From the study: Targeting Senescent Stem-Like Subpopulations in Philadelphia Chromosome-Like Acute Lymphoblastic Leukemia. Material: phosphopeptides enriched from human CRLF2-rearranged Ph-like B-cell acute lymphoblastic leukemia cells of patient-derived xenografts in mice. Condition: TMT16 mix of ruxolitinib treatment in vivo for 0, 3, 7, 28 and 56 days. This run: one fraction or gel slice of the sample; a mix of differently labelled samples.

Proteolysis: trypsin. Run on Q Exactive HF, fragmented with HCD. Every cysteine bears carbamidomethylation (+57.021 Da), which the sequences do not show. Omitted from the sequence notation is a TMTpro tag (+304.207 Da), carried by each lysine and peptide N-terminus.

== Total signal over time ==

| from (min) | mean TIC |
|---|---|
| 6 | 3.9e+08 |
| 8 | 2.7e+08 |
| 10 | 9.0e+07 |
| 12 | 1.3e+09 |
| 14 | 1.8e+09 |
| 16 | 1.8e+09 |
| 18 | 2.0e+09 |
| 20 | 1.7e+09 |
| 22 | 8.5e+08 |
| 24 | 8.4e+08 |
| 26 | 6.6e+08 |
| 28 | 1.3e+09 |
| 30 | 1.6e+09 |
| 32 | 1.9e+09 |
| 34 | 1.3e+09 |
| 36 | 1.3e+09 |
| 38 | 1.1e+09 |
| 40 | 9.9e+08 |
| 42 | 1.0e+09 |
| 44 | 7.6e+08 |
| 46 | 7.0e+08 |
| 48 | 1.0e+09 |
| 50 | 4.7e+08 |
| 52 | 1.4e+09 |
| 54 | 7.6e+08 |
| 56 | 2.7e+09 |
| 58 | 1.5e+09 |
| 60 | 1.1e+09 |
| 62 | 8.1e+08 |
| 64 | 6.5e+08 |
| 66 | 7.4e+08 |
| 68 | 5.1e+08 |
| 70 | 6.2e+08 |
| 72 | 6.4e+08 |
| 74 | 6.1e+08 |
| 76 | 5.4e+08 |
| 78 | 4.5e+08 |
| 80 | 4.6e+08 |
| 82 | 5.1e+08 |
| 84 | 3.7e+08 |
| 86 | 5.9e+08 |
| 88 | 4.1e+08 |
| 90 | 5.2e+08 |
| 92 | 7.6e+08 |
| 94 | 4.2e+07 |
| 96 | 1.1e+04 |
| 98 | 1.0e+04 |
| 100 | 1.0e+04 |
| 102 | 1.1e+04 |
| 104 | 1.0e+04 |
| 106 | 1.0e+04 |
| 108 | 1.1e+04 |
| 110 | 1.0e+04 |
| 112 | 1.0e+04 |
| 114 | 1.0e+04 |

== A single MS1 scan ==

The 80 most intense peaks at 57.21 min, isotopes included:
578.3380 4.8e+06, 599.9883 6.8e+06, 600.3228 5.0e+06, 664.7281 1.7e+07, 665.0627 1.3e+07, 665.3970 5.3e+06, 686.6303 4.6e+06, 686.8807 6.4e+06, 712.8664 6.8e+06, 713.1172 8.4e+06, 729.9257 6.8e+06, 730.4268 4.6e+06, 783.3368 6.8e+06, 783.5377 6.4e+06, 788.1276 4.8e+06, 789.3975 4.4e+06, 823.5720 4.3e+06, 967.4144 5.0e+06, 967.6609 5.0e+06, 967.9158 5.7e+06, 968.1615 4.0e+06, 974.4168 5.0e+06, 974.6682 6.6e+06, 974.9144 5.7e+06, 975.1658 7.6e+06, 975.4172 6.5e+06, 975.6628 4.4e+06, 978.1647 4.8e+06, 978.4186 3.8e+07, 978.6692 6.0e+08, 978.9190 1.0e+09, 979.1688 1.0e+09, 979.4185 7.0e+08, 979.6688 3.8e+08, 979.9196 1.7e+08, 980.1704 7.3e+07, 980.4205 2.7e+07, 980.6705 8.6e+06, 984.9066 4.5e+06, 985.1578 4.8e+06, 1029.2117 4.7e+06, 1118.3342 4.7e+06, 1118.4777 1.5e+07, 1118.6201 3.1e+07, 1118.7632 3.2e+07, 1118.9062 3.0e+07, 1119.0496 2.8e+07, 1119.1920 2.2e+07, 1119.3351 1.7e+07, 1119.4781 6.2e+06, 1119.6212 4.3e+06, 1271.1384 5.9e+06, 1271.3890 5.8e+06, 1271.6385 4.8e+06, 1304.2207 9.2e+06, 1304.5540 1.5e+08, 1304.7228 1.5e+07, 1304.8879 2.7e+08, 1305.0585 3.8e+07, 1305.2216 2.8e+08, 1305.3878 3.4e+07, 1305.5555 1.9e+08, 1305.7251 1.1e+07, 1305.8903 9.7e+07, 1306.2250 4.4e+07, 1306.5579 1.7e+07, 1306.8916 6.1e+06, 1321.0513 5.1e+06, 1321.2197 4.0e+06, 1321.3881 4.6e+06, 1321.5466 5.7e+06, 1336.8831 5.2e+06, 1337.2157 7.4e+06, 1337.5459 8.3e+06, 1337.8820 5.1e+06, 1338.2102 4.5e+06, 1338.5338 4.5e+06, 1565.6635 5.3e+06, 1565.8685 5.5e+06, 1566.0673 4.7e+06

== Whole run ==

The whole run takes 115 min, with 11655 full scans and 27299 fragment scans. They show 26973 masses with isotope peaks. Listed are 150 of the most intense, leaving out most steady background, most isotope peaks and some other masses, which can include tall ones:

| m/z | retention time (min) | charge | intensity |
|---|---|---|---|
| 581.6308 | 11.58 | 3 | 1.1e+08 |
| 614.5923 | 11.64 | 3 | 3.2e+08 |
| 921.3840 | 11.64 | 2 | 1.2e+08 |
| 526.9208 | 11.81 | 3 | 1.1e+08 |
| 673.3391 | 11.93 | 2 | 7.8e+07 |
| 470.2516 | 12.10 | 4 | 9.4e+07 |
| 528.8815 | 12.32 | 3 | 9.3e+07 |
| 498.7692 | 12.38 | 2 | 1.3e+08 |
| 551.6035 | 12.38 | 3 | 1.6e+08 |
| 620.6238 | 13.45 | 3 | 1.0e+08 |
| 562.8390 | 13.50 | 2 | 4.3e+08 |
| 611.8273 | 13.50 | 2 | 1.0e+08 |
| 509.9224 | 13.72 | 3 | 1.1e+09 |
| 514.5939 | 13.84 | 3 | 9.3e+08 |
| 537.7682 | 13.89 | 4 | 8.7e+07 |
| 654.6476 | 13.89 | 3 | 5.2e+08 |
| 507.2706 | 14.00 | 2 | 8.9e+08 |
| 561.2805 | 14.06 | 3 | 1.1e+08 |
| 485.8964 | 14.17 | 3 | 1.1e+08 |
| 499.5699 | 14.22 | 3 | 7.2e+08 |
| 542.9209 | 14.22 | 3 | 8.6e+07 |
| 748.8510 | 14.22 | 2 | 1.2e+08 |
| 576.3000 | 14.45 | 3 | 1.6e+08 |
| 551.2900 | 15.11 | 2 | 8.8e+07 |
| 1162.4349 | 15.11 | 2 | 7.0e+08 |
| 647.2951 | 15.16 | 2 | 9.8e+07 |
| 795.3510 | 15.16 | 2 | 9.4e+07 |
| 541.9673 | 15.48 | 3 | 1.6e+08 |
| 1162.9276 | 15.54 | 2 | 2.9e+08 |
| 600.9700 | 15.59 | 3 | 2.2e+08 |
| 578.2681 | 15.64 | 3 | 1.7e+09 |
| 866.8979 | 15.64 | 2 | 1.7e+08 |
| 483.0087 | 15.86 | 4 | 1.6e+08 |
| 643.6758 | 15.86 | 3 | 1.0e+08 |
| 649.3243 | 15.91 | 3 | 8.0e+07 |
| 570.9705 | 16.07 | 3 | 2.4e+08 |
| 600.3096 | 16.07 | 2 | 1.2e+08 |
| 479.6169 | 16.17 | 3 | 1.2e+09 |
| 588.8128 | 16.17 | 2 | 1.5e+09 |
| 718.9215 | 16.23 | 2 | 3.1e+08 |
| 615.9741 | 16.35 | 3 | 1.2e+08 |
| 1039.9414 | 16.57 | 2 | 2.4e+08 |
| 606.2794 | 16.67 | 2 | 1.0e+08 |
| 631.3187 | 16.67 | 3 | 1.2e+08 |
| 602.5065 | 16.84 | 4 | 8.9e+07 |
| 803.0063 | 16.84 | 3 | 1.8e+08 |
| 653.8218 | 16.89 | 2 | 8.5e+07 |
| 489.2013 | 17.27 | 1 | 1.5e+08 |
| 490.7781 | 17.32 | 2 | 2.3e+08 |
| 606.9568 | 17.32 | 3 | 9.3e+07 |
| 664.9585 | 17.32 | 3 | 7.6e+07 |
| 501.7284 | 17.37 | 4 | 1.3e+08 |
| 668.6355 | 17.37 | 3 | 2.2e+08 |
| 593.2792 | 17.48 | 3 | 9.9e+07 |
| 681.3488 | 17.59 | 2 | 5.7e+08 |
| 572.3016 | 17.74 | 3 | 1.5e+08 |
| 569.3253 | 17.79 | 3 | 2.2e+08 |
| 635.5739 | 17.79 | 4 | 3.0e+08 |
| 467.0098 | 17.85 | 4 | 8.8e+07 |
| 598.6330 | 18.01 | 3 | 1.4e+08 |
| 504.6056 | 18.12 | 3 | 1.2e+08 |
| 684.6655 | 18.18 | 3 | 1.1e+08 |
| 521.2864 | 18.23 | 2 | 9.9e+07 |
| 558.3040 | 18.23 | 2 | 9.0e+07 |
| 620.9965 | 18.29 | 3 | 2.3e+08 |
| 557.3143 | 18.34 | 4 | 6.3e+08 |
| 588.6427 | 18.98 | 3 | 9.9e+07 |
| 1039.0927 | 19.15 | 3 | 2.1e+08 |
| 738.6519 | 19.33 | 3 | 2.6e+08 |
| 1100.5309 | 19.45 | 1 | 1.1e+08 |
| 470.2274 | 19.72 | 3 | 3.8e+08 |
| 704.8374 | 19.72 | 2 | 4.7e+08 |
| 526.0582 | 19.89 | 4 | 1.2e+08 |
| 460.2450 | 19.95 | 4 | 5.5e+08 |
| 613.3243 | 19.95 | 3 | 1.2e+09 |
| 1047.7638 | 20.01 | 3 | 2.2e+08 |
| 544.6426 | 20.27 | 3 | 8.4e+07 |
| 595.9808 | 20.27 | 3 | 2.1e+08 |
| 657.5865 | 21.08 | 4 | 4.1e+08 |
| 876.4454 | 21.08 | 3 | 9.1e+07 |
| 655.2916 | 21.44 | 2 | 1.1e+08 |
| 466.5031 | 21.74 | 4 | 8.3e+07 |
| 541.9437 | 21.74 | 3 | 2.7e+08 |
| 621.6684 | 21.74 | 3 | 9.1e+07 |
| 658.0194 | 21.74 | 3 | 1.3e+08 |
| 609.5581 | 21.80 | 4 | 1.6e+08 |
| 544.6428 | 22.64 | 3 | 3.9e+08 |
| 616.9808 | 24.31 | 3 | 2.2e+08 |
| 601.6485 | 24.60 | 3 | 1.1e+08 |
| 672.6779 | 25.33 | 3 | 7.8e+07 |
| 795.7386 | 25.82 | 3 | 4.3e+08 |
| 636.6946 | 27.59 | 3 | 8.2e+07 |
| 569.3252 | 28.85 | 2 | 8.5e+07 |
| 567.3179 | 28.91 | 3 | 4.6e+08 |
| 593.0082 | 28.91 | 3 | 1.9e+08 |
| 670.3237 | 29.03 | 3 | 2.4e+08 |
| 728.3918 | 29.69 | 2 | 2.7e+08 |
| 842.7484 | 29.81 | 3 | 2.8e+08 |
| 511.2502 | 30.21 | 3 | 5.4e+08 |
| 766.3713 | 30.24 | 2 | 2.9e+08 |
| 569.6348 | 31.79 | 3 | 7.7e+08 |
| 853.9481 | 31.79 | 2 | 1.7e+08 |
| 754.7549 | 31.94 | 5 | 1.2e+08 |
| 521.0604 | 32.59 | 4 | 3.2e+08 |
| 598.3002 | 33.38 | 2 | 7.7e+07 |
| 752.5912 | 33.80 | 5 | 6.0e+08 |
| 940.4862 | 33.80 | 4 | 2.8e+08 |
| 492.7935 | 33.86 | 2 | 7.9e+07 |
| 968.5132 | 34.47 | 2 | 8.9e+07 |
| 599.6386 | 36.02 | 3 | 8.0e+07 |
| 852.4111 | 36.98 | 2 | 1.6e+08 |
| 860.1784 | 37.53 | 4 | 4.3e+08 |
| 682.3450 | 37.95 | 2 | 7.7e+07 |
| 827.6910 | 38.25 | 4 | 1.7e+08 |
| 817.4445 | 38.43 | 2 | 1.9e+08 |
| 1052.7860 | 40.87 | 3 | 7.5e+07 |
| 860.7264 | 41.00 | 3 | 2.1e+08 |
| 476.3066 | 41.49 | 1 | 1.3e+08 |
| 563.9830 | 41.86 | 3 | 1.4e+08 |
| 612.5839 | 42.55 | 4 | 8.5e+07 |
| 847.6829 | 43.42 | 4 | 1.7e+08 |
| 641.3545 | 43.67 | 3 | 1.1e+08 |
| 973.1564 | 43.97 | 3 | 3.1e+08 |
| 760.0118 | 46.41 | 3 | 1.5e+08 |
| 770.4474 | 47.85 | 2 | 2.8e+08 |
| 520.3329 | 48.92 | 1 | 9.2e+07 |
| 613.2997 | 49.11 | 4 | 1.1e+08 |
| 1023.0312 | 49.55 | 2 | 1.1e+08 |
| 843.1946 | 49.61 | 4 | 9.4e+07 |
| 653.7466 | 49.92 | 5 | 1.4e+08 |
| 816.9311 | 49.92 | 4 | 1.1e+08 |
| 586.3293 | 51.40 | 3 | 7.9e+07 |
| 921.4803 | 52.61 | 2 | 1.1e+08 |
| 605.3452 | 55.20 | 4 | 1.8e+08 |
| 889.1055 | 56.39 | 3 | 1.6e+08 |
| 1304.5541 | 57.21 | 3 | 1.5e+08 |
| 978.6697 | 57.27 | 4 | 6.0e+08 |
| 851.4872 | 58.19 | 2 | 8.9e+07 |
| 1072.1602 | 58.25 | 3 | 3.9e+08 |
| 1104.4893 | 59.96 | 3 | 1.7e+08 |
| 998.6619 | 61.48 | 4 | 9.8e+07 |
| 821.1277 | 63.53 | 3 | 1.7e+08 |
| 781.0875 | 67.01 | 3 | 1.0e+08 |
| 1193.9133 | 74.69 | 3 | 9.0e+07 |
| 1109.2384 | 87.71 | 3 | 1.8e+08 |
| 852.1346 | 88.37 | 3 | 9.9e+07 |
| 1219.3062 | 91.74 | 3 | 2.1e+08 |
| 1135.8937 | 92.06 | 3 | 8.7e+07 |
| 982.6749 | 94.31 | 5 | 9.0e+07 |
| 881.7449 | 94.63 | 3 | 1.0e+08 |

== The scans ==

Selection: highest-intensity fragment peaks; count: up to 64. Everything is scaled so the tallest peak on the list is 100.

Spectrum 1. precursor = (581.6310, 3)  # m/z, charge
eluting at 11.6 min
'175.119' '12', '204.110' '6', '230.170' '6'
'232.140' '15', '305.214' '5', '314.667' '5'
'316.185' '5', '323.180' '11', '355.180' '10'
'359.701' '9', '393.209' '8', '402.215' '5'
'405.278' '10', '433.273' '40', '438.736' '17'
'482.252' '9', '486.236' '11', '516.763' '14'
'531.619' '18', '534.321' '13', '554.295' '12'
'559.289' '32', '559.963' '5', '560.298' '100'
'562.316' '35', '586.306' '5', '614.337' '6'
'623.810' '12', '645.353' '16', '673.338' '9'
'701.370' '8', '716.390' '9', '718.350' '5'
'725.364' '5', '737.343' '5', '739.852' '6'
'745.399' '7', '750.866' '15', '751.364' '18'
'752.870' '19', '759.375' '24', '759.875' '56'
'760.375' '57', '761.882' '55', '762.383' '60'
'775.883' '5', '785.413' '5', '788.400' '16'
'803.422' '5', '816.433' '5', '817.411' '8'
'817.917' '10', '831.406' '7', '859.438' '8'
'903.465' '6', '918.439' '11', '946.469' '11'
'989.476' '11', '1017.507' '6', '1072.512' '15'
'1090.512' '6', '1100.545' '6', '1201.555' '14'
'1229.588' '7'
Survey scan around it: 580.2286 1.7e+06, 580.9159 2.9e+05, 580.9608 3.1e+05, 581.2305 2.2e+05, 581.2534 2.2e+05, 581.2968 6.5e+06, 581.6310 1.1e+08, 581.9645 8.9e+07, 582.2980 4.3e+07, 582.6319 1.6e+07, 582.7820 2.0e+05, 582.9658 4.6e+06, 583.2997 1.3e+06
Fragment matches: 560.30 is prec-CH4SO(3+), 762.38 is b4-H2O, 433.27 is b1, 562.32 is b2, 438.74 is y8(2+), 645.35 is b3-CH4SO, 788.40 is y7-NH3, 232.14 is y2, 534.32 is a2, 175.12 is y1, 946.47 is y9-NH3, 405.28 is a1, 482.25 is y9(2+), 359.70 is y6(2+), 716.39 is b4-CH4SO, 859.44 is y8-NH3, 701.37 is y6-NH3, 1017.51 is y10-NH3, 614.34 is y5-NH3, 803.42 is b5-CH4SO, 316.19 is y5(2+), 775.88 is b12-H2O(2+), 305.21 is whole tag
Best match: QEM(ox)ASASSSQR(me2)GR
Match confidence: strong, 85%
Next best: none

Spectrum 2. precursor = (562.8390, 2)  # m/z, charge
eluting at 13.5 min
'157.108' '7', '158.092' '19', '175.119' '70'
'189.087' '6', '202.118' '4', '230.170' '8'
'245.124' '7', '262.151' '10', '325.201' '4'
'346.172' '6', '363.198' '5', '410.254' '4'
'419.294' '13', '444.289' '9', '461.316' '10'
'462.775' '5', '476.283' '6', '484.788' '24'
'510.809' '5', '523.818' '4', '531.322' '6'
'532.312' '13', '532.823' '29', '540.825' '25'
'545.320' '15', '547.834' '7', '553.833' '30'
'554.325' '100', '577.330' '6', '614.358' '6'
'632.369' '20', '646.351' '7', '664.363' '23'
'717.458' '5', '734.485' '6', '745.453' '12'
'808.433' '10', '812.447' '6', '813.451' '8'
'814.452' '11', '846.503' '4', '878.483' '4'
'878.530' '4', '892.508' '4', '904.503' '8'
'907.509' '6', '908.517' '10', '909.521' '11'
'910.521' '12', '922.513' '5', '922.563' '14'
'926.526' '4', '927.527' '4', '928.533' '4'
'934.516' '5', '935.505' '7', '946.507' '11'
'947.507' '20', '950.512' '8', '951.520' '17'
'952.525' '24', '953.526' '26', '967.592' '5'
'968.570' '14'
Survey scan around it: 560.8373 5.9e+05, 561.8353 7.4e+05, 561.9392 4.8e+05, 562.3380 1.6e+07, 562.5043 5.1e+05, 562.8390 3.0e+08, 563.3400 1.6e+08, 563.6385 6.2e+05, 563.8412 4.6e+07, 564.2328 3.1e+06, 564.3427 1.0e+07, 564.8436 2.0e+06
Fragment matches: 554.33 is prec-NH3(2+), 175.12 is y1, 553.83 is prec-H2O(2+), 664.36 is y6, 632.37 is b3-NH3, 158.09 is y1-NH3, 745.45 is b4-NH3, 262.15 is y2, 461.32 is b1, 157.11 is y1-H2O, 245.12 is y2-NH3, 646.35 is y6-H2O, 346.17 is y3-NH3, 577.33 is y5, 476.28 is y4, 189.09 is internal ST, 531.32 is b2-NH3, 363.20 is y3, 846.50 is b5-NH3
Best match: RSTITSR
Match confidence: strong, 95%
Next best: none

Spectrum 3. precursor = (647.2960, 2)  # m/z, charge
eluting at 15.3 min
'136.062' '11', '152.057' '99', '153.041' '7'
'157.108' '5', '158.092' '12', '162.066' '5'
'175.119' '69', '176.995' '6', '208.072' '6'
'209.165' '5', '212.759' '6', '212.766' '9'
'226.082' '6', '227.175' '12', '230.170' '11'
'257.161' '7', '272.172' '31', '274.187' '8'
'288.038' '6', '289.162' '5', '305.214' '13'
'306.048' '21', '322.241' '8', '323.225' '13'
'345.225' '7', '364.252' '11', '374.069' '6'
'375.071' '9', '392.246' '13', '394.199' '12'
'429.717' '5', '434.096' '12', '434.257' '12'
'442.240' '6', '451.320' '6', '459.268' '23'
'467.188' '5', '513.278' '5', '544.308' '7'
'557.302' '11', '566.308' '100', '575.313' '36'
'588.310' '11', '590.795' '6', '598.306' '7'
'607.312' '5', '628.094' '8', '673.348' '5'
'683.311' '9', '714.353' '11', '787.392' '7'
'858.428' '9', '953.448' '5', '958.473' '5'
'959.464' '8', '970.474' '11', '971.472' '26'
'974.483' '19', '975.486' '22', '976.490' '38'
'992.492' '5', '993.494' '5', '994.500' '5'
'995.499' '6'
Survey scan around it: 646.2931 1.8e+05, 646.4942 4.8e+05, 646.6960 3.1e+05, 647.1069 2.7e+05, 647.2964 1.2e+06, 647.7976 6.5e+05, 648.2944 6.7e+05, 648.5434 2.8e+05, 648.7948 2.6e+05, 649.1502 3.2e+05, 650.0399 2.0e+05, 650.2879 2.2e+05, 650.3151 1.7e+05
Fragment matches: 175.12 is y1, 459.27 is y4, 305.21 is whole tag, 392.25 is b1, 158.09 is y1-NH3, 364.25 is a1, 588.31 is y5, 274.19 is y2, 257.16 is y2-NH3, 598.31 is prec-H3PO4(2+), 345.23 is y3, 442.24 is y4-NH3, 157.11 is y1-H2O
Best match: SM(ox)S(ph)ENAVR
Match confidence: strong, 95%
Next best: none

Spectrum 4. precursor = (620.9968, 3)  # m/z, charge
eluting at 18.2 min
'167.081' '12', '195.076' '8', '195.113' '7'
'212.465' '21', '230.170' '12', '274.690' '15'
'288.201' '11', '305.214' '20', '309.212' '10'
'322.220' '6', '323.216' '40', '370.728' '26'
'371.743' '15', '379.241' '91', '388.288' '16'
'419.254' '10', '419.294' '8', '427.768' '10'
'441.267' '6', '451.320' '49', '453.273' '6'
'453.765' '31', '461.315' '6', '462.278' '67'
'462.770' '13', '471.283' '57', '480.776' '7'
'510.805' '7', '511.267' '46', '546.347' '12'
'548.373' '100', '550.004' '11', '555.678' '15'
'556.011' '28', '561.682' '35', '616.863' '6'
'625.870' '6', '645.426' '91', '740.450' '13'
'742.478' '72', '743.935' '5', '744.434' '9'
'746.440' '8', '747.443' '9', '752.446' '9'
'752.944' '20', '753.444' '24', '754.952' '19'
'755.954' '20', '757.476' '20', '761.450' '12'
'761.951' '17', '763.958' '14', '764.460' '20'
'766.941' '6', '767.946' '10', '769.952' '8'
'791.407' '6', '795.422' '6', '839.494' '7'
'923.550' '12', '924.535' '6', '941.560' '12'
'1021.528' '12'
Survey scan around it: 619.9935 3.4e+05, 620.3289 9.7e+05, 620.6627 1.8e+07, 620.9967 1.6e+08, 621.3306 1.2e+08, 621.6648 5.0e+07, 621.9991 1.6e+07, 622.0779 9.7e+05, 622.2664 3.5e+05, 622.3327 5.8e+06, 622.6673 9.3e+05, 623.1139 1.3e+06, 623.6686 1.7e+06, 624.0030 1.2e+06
Fragment matches: 548.37 is y2, 379.24 is b4-H3PO4(2+), 645.43 is y3, 742.48 is y4, 451.32 is y1, 511.27 is b6-H3PO4(2+), 323.22 is y3(2+), 757.48 is b4-H3PO4, 305.21 is whole tag, 274.69 is y2(2+), 371.74 is y4(2+), 1021.53 is b6-H3PO4, 309.21 is b2(2+), 427.77 is b5-H3PO4(2+), 195.11 is internal PP, 461.32 is b1
Best match: RRAS(ph)PS(ph)PPPK
Match confidence: very strong, 99%
Next best: none

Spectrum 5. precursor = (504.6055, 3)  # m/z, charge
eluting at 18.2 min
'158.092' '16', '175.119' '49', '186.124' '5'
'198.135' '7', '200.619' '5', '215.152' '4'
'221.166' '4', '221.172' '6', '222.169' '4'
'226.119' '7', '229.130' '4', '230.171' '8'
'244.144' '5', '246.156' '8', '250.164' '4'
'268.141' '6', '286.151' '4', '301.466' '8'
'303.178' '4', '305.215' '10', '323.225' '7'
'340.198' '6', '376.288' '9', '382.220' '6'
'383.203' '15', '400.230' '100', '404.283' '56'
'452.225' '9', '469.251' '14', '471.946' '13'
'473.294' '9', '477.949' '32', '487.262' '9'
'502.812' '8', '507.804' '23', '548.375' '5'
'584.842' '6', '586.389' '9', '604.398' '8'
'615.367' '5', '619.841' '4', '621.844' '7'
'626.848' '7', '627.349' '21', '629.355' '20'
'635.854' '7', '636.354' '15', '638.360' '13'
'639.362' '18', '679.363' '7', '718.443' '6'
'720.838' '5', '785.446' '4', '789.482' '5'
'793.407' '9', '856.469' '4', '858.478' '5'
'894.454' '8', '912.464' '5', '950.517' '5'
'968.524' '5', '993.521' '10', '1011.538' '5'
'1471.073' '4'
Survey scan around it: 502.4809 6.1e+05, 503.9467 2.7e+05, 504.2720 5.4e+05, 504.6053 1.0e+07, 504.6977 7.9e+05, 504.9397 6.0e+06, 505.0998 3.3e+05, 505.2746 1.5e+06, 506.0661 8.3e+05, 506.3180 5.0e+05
Fragment matches: 400.23 is y4, 404.28 is b1, 175.12 is y1, 507.80 is b7-H3PO4(2+), 158.09 is y1-NH3, 383.20 is y4-NH3, 469.25 is y5-H3PO4, 471.95 is prec-H3PO4(3+), 305.22 is whole tag, 473.29 is b6(2+), 586.39 is b3-H2O, 376.29 is a1, 246.16 is y2, 604.40 is b3, 226.12 is internal PGA, 382.22 is y4-H2O, 584.84 is b9-H3PO4(2+), 718.44 is b4, 789.48 is b5, 200.62 is y4(2+), 303.18 is y3, 286.15 is y3-NH3, 229.13 is y2-NH3
Best match: VVTNARS(ph)PGAR
Match confidence: very strong, 99%
Next best: none

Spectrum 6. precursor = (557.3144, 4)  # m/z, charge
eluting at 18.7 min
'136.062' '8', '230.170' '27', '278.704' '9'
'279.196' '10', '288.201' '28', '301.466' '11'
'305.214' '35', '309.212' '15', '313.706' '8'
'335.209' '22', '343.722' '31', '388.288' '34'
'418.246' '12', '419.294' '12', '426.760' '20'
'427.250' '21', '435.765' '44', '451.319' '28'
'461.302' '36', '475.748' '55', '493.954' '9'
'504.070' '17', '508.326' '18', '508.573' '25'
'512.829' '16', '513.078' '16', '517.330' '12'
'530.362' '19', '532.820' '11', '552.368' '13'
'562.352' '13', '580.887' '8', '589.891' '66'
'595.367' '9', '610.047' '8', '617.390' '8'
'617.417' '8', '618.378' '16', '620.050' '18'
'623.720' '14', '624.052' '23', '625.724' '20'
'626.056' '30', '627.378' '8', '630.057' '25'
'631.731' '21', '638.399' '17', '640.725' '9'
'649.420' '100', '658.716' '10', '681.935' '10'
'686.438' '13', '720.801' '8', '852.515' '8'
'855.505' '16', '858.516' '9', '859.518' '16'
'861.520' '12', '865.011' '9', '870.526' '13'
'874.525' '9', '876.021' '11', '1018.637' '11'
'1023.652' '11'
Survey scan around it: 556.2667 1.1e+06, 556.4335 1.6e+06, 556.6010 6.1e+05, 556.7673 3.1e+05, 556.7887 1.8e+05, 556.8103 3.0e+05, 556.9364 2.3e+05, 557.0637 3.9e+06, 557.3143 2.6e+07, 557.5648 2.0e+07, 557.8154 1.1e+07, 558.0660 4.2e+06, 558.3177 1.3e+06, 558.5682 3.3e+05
Fragment matches: 649.42 is y3, 589.89 is y5(2+), 475.75 is b5-H3PO4(2+), 305.21 is whole tag, 343.72 is b3-H3PO4(2+), 451.32 is y1, 309.21 is b2(2+), 686.44 is b3-H3PO4, 552.37 is y2, 532.82 is prec-H3PO4(4+), 617.42 is b2, 580.89 is y5-H2O(2+)
Best match: RRS(ph)PS(ph)PKPTK
Match confidence: very strong, 99%
Next best: none

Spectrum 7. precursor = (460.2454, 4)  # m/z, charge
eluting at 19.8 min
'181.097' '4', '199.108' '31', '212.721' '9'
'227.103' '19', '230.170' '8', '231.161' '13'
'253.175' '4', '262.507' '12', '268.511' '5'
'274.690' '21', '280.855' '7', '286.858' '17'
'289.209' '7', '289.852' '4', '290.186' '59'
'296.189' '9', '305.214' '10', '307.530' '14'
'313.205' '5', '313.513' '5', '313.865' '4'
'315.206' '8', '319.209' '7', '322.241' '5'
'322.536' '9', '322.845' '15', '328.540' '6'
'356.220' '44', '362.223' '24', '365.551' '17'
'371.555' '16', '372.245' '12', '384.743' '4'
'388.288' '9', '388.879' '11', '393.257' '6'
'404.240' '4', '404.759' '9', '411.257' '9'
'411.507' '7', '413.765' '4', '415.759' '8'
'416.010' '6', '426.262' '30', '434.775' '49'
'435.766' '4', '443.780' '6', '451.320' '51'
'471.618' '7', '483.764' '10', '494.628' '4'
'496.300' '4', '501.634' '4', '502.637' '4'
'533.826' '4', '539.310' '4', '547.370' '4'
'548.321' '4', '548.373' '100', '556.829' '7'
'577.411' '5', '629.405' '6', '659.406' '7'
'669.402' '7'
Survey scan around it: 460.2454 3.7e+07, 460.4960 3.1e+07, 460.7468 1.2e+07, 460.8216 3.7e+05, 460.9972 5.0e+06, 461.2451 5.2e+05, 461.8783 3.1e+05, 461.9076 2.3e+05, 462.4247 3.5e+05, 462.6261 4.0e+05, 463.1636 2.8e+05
Fragment matches: 548.37 is y2, 451.32 is y1, 274.69 is y2(2+), 231.16 is b1(2+), 305.21 is whole tag, 483.76 is b5-H3PO4(2+), 315.21 is b3-H3PO4(2+), 659.41 is y3-H2O, 393.26 is b4-H3PO4(2+), 629.41 is b3-H3PO4
Best match: RVS(ph)RT(ph)PEPK
Match confidence: very strong, 99%
Next best: none

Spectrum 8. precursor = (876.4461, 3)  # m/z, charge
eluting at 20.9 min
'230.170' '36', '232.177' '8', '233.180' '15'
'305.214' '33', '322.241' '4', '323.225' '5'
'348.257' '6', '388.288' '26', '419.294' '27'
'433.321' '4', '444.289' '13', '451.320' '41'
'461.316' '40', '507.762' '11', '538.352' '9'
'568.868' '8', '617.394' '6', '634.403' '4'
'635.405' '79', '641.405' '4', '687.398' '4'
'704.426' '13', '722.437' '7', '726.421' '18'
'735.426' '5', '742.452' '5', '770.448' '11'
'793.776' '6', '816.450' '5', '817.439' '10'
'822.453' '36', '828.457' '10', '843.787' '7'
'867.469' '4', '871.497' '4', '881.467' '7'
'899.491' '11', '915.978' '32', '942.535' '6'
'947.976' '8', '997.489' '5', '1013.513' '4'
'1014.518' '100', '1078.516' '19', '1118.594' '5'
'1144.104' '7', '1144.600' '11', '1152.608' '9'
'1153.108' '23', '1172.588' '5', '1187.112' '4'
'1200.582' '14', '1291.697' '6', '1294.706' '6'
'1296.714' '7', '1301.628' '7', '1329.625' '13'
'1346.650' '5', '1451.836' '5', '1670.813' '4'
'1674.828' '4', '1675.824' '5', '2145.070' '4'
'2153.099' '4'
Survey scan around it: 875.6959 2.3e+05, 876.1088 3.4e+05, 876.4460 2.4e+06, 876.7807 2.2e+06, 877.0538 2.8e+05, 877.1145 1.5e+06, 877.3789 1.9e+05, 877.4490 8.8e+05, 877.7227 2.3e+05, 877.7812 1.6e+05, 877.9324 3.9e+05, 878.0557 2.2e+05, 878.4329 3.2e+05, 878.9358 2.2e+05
Fragment matches: 1014.52 is b6-CH4SO, 635.41 is y3, 451.32 is y1, 461.32 is b1, 305.21 is whole tag, 1078.52 is b6, 726.42 is y8-H3PO4(2+), 1200.58 is b8-CH4SO, 1329.63 is b9-CH4SO, 704.43 is y4-H3PO4, 899.49 is b5-CH4SO, 770.45 is b4-CH4SO, 538.35 is y2, 568.87 is y5-H3PO4(2+), 947.98 is b11-H3PO4(2+), 843.79 is prec-H3PO4(3+), 617.39 is y3-H2O, 1451.84 is y8-H3PO4, 687.40 is b3-H2O, 641.41 is b3-CH4SO, 433.32 is a1
Best match: RPM(ox)EEDGEEKS(ph)PSK
Match confidence: very strong, 99%
Next best: none

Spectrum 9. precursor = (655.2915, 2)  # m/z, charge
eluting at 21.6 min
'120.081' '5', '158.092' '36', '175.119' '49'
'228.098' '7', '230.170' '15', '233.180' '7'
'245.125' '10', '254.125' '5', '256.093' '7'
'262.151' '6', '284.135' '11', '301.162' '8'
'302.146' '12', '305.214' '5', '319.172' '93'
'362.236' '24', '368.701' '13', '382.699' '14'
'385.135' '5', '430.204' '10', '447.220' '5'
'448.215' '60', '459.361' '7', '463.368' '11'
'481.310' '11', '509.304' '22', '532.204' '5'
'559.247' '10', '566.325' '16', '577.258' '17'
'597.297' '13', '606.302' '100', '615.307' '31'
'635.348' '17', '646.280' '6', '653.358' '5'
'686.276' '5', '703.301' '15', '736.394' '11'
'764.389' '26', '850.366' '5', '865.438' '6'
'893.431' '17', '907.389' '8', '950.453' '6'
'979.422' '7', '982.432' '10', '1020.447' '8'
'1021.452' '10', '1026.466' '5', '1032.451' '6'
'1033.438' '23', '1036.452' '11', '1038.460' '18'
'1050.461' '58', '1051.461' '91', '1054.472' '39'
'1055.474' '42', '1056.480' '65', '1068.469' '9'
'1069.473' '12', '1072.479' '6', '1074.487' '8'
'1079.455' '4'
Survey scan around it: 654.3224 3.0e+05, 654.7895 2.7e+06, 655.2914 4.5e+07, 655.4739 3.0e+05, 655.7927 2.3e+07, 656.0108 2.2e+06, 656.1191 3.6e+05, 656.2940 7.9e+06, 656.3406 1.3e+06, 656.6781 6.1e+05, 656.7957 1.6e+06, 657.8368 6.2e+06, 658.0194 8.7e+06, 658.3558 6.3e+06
Fragment matches: 606.30 is prec-H3PO4(2+), 319.17 is y3, 448.22 is y4, 175.12 is y1, 158.09 is y1-NH3, 764.39 is b5-H3PO4, 362.24 is b1, 509.30 is b2, 577.26 is y5, 635.35 is b4-H3PO4, 893.43 is b6-H3PO4, 566.33 is b3, 703.30 is y7-H3PO4, 302.15 is y3-NH3, 481.31 is a2, 559.25 is y5-H2O, 245.13 is y2-NH3, 430.20 is y4-H2O, 301.16 is y3-H2O, 646.28 is prec-H2O(2+), 950.45 is b7-H3PO4, 262.15 is y2, 850.37 is y8-H3PO4, 305.21 is whole tag, 120.08 is imm. F
Best match: GFGS(ph)EEGSR
Match confidence: very strong, 99%
Next best: none

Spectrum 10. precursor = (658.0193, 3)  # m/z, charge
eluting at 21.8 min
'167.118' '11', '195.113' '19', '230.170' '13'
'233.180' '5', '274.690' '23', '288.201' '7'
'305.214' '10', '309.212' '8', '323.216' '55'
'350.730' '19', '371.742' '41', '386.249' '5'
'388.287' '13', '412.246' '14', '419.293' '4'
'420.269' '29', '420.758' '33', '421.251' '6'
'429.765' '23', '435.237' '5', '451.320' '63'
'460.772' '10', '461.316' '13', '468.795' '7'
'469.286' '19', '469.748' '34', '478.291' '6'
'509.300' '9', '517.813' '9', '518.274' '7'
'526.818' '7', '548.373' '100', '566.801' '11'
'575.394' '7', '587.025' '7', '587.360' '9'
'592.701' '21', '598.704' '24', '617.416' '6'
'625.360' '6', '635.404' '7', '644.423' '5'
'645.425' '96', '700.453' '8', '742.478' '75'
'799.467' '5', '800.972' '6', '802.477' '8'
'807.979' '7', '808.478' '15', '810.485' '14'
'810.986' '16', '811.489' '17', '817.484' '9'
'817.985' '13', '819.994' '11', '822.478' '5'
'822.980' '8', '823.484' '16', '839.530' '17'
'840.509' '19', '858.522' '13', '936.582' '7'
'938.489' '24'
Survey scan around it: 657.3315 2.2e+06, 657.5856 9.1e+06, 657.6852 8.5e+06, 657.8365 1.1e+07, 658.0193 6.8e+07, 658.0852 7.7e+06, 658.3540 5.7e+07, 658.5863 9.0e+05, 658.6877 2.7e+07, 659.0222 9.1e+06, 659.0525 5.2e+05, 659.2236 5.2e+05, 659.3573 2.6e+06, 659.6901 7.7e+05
Fragment matches: 548.37 is y2, 645.43 is y3, 742.48 is y4, 451.32 is y1, 323.22 is y3(2+), 371.74 is y4(2+), 469.75 is b5-H3PO4(2+), 420.27 is y5(2+), 938.49 is b5-H3PO4, 274.69 is y2(2+), 350.73 is b3-H3PO4(2+), 195.11 is internal PP, 839.53 is y5, 461.32 is b1, 566.80 is b7-H3PO4(2+), 167.12 is internal PP-CO, 305.21 is whole tag, 700.45 is b3-H3PO4, 309.21 is b2(2+), 936.58 is y6, 468.80 is y6(2+), 518.27 is b6-H3PO4(2+), 625.36 is prec-H3PO4(3+), 617.42 is b2, 435.24 is b4(2+), 386.25 is b4-H3PO4(2+)
Best match: RRT(ph)AS(ph)PPPPPK
Match confidence: very strong, 99%
Next best: none

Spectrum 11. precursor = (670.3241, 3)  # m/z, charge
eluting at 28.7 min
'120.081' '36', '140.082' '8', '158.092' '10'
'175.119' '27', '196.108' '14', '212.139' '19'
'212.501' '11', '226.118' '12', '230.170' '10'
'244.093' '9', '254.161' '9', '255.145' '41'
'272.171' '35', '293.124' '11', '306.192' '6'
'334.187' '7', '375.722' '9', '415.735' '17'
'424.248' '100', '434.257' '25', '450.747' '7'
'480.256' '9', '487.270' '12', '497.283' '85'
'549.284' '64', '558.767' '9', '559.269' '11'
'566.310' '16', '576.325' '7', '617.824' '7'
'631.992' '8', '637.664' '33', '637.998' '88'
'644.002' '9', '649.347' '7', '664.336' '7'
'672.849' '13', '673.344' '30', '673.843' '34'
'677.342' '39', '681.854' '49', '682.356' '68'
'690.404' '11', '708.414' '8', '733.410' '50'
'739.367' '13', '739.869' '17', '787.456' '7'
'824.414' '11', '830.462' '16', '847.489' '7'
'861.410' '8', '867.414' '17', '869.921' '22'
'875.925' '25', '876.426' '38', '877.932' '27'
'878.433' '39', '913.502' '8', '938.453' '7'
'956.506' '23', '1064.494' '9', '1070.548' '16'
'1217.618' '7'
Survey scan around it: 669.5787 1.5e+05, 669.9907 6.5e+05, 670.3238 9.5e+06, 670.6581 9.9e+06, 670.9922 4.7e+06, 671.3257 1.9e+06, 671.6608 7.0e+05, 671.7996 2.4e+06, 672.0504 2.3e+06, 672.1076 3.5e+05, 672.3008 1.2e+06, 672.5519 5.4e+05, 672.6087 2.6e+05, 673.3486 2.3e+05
Fragment matches: 424.25 is y7(2+), 497.28 is y4, 682.36 is y12-H3PO4(2+) 13C, 549.28 is b2, 733.41 is y6-NH3, 681.85 is y12-H3PO4(2+), 255.15 is y2-NH3, 677.34 is b3, 120.08 is imm. F, 272.17 is y2, 637.66 is prec-H3PO4(3+), 175.12 is y1, 434.26 is b1, 739.87 is y13-H3PO4(2+) 13C, 415.74 is y7-NH3(2+), 830.46 is y7-NH3, 739.37 is y13-H3PO4(2+), 487.27 is y9-H3PO4(2+), 226.12 is internal PQ, 824.41 is b4, 158.09 is y1-NH3, 244.09 is internal DQ, 1064.49 is b7-H3PO4, 254.16 is y2-H2O, 375.72 is y6(2+), 480.26 is y4-NH3, 576.33 is internal PPRPQ, 847.49 is y7, 649.35 is a3, 938.45 is b5, 617.82 is y11-H3PO4(2+)
Best match: EDQFNGS(ph)PPRPQPR
Match confidence: very strong, 99%
Next best: none

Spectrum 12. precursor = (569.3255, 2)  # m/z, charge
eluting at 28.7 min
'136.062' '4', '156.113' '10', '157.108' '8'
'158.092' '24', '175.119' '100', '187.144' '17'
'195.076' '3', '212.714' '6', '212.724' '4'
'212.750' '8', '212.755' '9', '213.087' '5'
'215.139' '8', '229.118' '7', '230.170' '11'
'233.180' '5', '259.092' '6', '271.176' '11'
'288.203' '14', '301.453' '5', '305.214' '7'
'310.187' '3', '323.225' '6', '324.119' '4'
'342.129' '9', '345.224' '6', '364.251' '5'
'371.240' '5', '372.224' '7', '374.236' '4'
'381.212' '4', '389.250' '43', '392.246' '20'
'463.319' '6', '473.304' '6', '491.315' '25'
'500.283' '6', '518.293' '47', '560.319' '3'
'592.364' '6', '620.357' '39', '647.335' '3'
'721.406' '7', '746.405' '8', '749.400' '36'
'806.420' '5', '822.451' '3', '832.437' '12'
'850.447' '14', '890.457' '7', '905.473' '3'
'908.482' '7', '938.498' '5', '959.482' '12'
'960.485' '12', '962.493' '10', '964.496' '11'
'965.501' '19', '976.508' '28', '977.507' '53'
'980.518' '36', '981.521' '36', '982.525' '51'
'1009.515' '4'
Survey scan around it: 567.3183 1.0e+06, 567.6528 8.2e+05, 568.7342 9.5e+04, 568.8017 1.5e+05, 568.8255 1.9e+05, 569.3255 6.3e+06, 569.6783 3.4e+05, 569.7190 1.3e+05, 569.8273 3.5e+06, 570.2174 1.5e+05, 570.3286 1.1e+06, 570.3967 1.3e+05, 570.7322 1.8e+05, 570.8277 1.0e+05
Fragment matches: 175.12 is y1, 518.29 is y4, 389.25 is y3, 620.36 is b3, 749.40 is b4, 491.32 is b2, 158.09 is y1-NH3, 392.25 is b1, 187.14 is internal TL-CO, 288.20 is y2, 850.45 is b5, 832.44 is b5-H2O, 271.18 is y2-NH3, 746.41 is y6, 157.11 is y1-H2O, 215.14 is internal TL, 372.22 is y3-NH3, 229.12 is internal VE, 305.21 is whole tag, 721.41 is a4, 592.36 is a3, 500.28 is y4-H2O, 463.32 is a2, 473.30 is b2-H2O, 259.09 is internal EE, 371.24 is y3-H2O, 364.25 is a1, 822.45 is a5, 560.32 is prec-H2O(2+), 647.34 is y5
Best match: SVEETLR
Match confidence: very strong, 99%
Next best: none

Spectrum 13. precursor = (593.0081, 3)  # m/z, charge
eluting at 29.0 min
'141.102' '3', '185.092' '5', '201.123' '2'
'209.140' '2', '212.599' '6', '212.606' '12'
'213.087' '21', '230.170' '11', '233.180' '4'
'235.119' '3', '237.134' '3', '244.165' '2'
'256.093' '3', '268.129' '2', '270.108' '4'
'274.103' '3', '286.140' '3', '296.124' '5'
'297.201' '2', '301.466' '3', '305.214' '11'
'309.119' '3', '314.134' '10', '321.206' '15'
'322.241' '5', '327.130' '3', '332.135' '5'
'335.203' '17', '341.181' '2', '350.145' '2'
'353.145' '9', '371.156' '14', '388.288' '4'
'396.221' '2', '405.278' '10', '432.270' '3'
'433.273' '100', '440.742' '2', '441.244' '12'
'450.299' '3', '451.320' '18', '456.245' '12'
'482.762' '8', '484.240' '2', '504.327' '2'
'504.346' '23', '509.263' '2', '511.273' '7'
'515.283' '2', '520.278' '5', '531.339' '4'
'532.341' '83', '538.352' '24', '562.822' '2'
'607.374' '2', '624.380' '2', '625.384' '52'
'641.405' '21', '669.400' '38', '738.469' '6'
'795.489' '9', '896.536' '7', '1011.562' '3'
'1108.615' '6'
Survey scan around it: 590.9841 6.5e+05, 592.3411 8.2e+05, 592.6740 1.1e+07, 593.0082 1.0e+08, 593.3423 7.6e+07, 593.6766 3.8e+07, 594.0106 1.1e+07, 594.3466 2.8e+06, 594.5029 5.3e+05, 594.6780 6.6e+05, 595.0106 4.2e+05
Fragment matches: 433.27 is b1, 532.34 is b2, 625.38 is y3, 669.40 is b3, 538.35 is y2, 504.35 is a2, 641.41 is a3, 213.09 is internal PD, 451.32 is y1, 335.20 is b3(2+), 371.16 is internal PDTG, 441.24 is b5(2+), 305.21 is whole tag, 314.13 is internal PDT, 405.28 is a1, 795.49 is y5, 482.76 is b6-H2O(2+), 511.27 is b7-H2O(2+), 896.54 is y6, 738.47 is y4, 1108.62 is y8, 296.12 is internal PDT-H2O, 520.28 is b7(2+), 185.09 is internal PD-CO, 235.12 is internal HP, 256.09 is internal DTG-H2O, 274.10 is internal DTG, 237.13 is internal VH, 1011.56 is y7, 607.37 is y3-H2O, 350.15 is internal HPD, 209.14 is internal VH-CO, 484.24 is internal PDTGI, 201.12 is internal IS
Best match: QVHPDTGISSK
Match confidence: very strong, 99%
Next best: none

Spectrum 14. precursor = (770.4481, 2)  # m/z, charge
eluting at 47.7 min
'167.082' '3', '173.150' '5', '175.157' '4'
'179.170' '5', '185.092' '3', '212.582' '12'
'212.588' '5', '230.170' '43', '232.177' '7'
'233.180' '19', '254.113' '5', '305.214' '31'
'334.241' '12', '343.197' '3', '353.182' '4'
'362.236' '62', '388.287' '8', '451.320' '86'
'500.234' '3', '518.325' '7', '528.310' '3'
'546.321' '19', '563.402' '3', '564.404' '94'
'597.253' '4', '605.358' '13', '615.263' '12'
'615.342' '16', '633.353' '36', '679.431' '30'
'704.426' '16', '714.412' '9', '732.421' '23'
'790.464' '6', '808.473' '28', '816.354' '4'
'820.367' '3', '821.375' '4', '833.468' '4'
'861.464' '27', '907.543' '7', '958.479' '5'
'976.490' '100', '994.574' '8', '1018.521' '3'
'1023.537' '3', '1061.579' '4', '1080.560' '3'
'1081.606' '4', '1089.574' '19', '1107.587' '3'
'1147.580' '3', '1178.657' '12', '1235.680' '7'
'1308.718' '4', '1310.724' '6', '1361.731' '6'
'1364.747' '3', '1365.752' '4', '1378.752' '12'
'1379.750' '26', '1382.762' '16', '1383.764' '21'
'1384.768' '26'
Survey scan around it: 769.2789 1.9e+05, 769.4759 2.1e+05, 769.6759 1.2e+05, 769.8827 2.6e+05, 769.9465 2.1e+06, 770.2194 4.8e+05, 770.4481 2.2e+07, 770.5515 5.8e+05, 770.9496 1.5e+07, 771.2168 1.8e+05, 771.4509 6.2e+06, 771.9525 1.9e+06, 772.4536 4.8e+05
Fragment matches: 976.49 is b7, 564.40 is y2, 451.32 is y1, 362.24 is b1, 633.35 is b4, 305.21 is whole tag, 679.43 is y3, 808.47 is y4, 861.46 is b6, 732.42 is b5, 546.32 is b3, 1089.57 is b8, 615.34 is b4-H2O, 704.43 is a5, 605.36 is a4, 334.24 is a1, 1178.66 is y8, 615.26 is internal PSSVED, 714.41 is b5-H2O, 994.57 is y6, 518.33 is a3, 907.54 is y5, 790.46 is y4-H2O, 958.48 is b7-H2O, 1061.58 is a8, 833.47 is a6, 1081.61 is y7, 528.31 is b3-H2O, 167.08 is internal PS-H2O, 500.23 is internal PSSVE, 185.09 is internal PS
Best match: GPSSVEDIK
Match confidence: very strong, 99%
Next best: none

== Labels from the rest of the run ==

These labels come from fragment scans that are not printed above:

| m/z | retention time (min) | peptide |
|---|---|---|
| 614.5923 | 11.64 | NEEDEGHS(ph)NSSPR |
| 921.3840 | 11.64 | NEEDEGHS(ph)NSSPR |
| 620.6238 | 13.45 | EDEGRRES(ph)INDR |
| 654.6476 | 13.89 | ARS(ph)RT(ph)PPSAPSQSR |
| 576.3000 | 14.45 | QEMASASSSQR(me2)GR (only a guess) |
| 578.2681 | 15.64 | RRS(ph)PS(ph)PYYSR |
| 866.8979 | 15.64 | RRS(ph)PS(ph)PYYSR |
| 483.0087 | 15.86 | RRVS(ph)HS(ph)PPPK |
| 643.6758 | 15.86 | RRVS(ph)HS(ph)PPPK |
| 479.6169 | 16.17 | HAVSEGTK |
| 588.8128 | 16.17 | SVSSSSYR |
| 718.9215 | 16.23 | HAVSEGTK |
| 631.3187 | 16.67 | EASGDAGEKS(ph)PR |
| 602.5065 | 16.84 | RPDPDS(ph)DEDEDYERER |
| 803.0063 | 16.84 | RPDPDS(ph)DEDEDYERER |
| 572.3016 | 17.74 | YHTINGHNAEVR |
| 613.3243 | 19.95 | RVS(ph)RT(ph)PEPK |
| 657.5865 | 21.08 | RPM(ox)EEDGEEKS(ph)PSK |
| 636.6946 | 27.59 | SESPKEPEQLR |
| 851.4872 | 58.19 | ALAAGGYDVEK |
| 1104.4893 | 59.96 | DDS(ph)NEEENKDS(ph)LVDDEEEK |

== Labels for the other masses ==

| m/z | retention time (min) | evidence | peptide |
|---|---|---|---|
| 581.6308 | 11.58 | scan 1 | QEM(ox)ASASSSQR(me2)GR |
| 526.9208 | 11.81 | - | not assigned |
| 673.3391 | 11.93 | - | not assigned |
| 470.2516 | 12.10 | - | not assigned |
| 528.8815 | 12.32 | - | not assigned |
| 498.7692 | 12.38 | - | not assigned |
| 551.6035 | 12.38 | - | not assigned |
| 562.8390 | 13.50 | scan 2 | RSTITSR |
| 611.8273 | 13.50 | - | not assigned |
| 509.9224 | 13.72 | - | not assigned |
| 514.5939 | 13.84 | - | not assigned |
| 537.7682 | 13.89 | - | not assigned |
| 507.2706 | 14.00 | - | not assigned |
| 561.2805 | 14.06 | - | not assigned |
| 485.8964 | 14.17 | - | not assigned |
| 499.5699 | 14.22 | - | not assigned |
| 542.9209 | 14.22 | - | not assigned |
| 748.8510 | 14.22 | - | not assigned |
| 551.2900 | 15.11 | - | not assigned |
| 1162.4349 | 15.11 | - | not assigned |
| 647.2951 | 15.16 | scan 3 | SM(ox)S(ph)ENAVR |
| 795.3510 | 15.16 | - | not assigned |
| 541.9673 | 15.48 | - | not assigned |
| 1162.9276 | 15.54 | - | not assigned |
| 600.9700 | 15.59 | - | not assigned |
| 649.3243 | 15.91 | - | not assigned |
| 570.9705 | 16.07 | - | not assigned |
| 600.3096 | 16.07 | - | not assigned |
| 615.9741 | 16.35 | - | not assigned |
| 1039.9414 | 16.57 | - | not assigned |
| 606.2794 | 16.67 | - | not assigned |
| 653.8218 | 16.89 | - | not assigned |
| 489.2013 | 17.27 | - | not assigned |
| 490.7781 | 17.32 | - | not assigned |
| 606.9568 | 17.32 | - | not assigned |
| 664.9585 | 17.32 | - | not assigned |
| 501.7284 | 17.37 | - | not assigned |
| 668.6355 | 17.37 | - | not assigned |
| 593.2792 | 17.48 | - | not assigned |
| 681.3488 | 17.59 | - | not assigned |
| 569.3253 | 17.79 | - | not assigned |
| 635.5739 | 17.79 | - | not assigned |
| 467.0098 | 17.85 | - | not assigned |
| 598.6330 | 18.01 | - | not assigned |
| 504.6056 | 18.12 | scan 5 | VVTNARS(ph)PGAR |
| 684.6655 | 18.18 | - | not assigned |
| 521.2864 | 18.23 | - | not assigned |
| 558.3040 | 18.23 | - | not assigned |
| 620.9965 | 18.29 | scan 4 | RRAS(ph)PS(ph)PPPK |
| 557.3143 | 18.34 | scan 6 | RRS(ph)PS(ph)PKPTK |
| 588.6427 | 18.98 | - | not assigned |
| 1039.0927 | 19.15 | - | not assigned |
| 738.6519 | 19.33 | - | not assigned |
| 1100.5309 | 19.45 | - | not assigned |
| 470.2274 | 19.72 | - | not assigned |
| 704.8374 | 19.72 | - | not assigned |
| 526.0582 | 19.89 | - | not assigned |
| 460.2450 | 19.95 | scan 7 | RVS(ph)RT(ph)PEPK |
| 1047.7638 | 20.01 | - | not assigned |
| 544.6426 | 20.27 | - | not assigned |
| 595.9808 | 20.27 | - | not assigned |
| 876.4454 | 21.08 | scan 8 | RPM(ox)EEDGEEKS(ph)PSK |
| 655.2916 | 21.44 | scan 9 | GFGS(ph)EEGSR |
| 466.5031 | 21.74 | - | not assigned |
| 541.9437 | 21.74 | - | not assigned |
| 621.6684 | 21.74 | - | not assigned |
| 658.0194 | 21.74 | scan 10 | RRT(ph)AS(ph)PPPPPK |
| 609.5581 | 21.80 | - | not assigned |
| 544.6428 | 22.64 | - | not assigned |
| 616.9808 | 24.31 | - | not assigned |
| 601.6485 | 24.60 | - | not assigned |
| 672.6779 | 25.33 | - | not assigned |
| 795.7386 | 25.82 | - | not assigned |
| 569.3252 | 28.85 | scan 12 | SVEETLR |
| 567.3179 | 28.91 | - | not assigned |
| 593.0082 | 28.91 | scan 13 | QVHPDTGISSK |
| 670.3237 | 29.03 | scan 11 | EDQFNGS(ph)PPRPQPR |
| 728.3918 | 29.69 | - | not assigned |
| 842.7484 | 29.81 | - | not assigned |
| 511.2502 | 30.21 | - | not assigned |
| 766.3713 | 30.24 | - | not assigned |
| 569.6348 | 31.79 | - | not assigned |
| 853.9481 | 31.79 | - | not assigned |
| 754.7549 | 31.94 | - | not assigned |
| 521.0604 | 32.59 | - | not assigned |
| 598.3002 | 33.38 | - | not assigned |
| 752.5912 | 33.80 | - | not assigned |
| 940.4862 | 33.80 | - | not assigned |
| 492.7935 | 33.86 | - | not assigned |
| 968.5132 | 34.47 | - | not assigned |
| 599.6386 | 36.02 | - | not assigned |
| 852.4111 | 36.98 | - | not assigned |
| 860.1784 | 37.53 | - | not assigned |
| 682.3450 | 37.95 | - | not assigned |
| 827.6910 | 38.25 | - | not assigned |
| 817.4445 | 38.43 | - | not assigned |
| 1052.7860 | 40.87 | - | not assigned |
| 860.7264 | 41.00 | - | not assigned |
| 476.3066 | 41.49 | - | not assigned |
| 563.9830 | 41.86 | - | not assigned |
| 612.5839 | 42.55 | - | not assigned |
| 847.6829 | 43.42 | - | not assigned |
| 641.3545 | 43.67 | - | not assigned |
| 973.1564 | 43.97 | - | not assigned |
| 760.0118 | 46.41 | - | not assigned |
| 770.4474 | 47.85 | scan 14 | GPSSVEDIK |
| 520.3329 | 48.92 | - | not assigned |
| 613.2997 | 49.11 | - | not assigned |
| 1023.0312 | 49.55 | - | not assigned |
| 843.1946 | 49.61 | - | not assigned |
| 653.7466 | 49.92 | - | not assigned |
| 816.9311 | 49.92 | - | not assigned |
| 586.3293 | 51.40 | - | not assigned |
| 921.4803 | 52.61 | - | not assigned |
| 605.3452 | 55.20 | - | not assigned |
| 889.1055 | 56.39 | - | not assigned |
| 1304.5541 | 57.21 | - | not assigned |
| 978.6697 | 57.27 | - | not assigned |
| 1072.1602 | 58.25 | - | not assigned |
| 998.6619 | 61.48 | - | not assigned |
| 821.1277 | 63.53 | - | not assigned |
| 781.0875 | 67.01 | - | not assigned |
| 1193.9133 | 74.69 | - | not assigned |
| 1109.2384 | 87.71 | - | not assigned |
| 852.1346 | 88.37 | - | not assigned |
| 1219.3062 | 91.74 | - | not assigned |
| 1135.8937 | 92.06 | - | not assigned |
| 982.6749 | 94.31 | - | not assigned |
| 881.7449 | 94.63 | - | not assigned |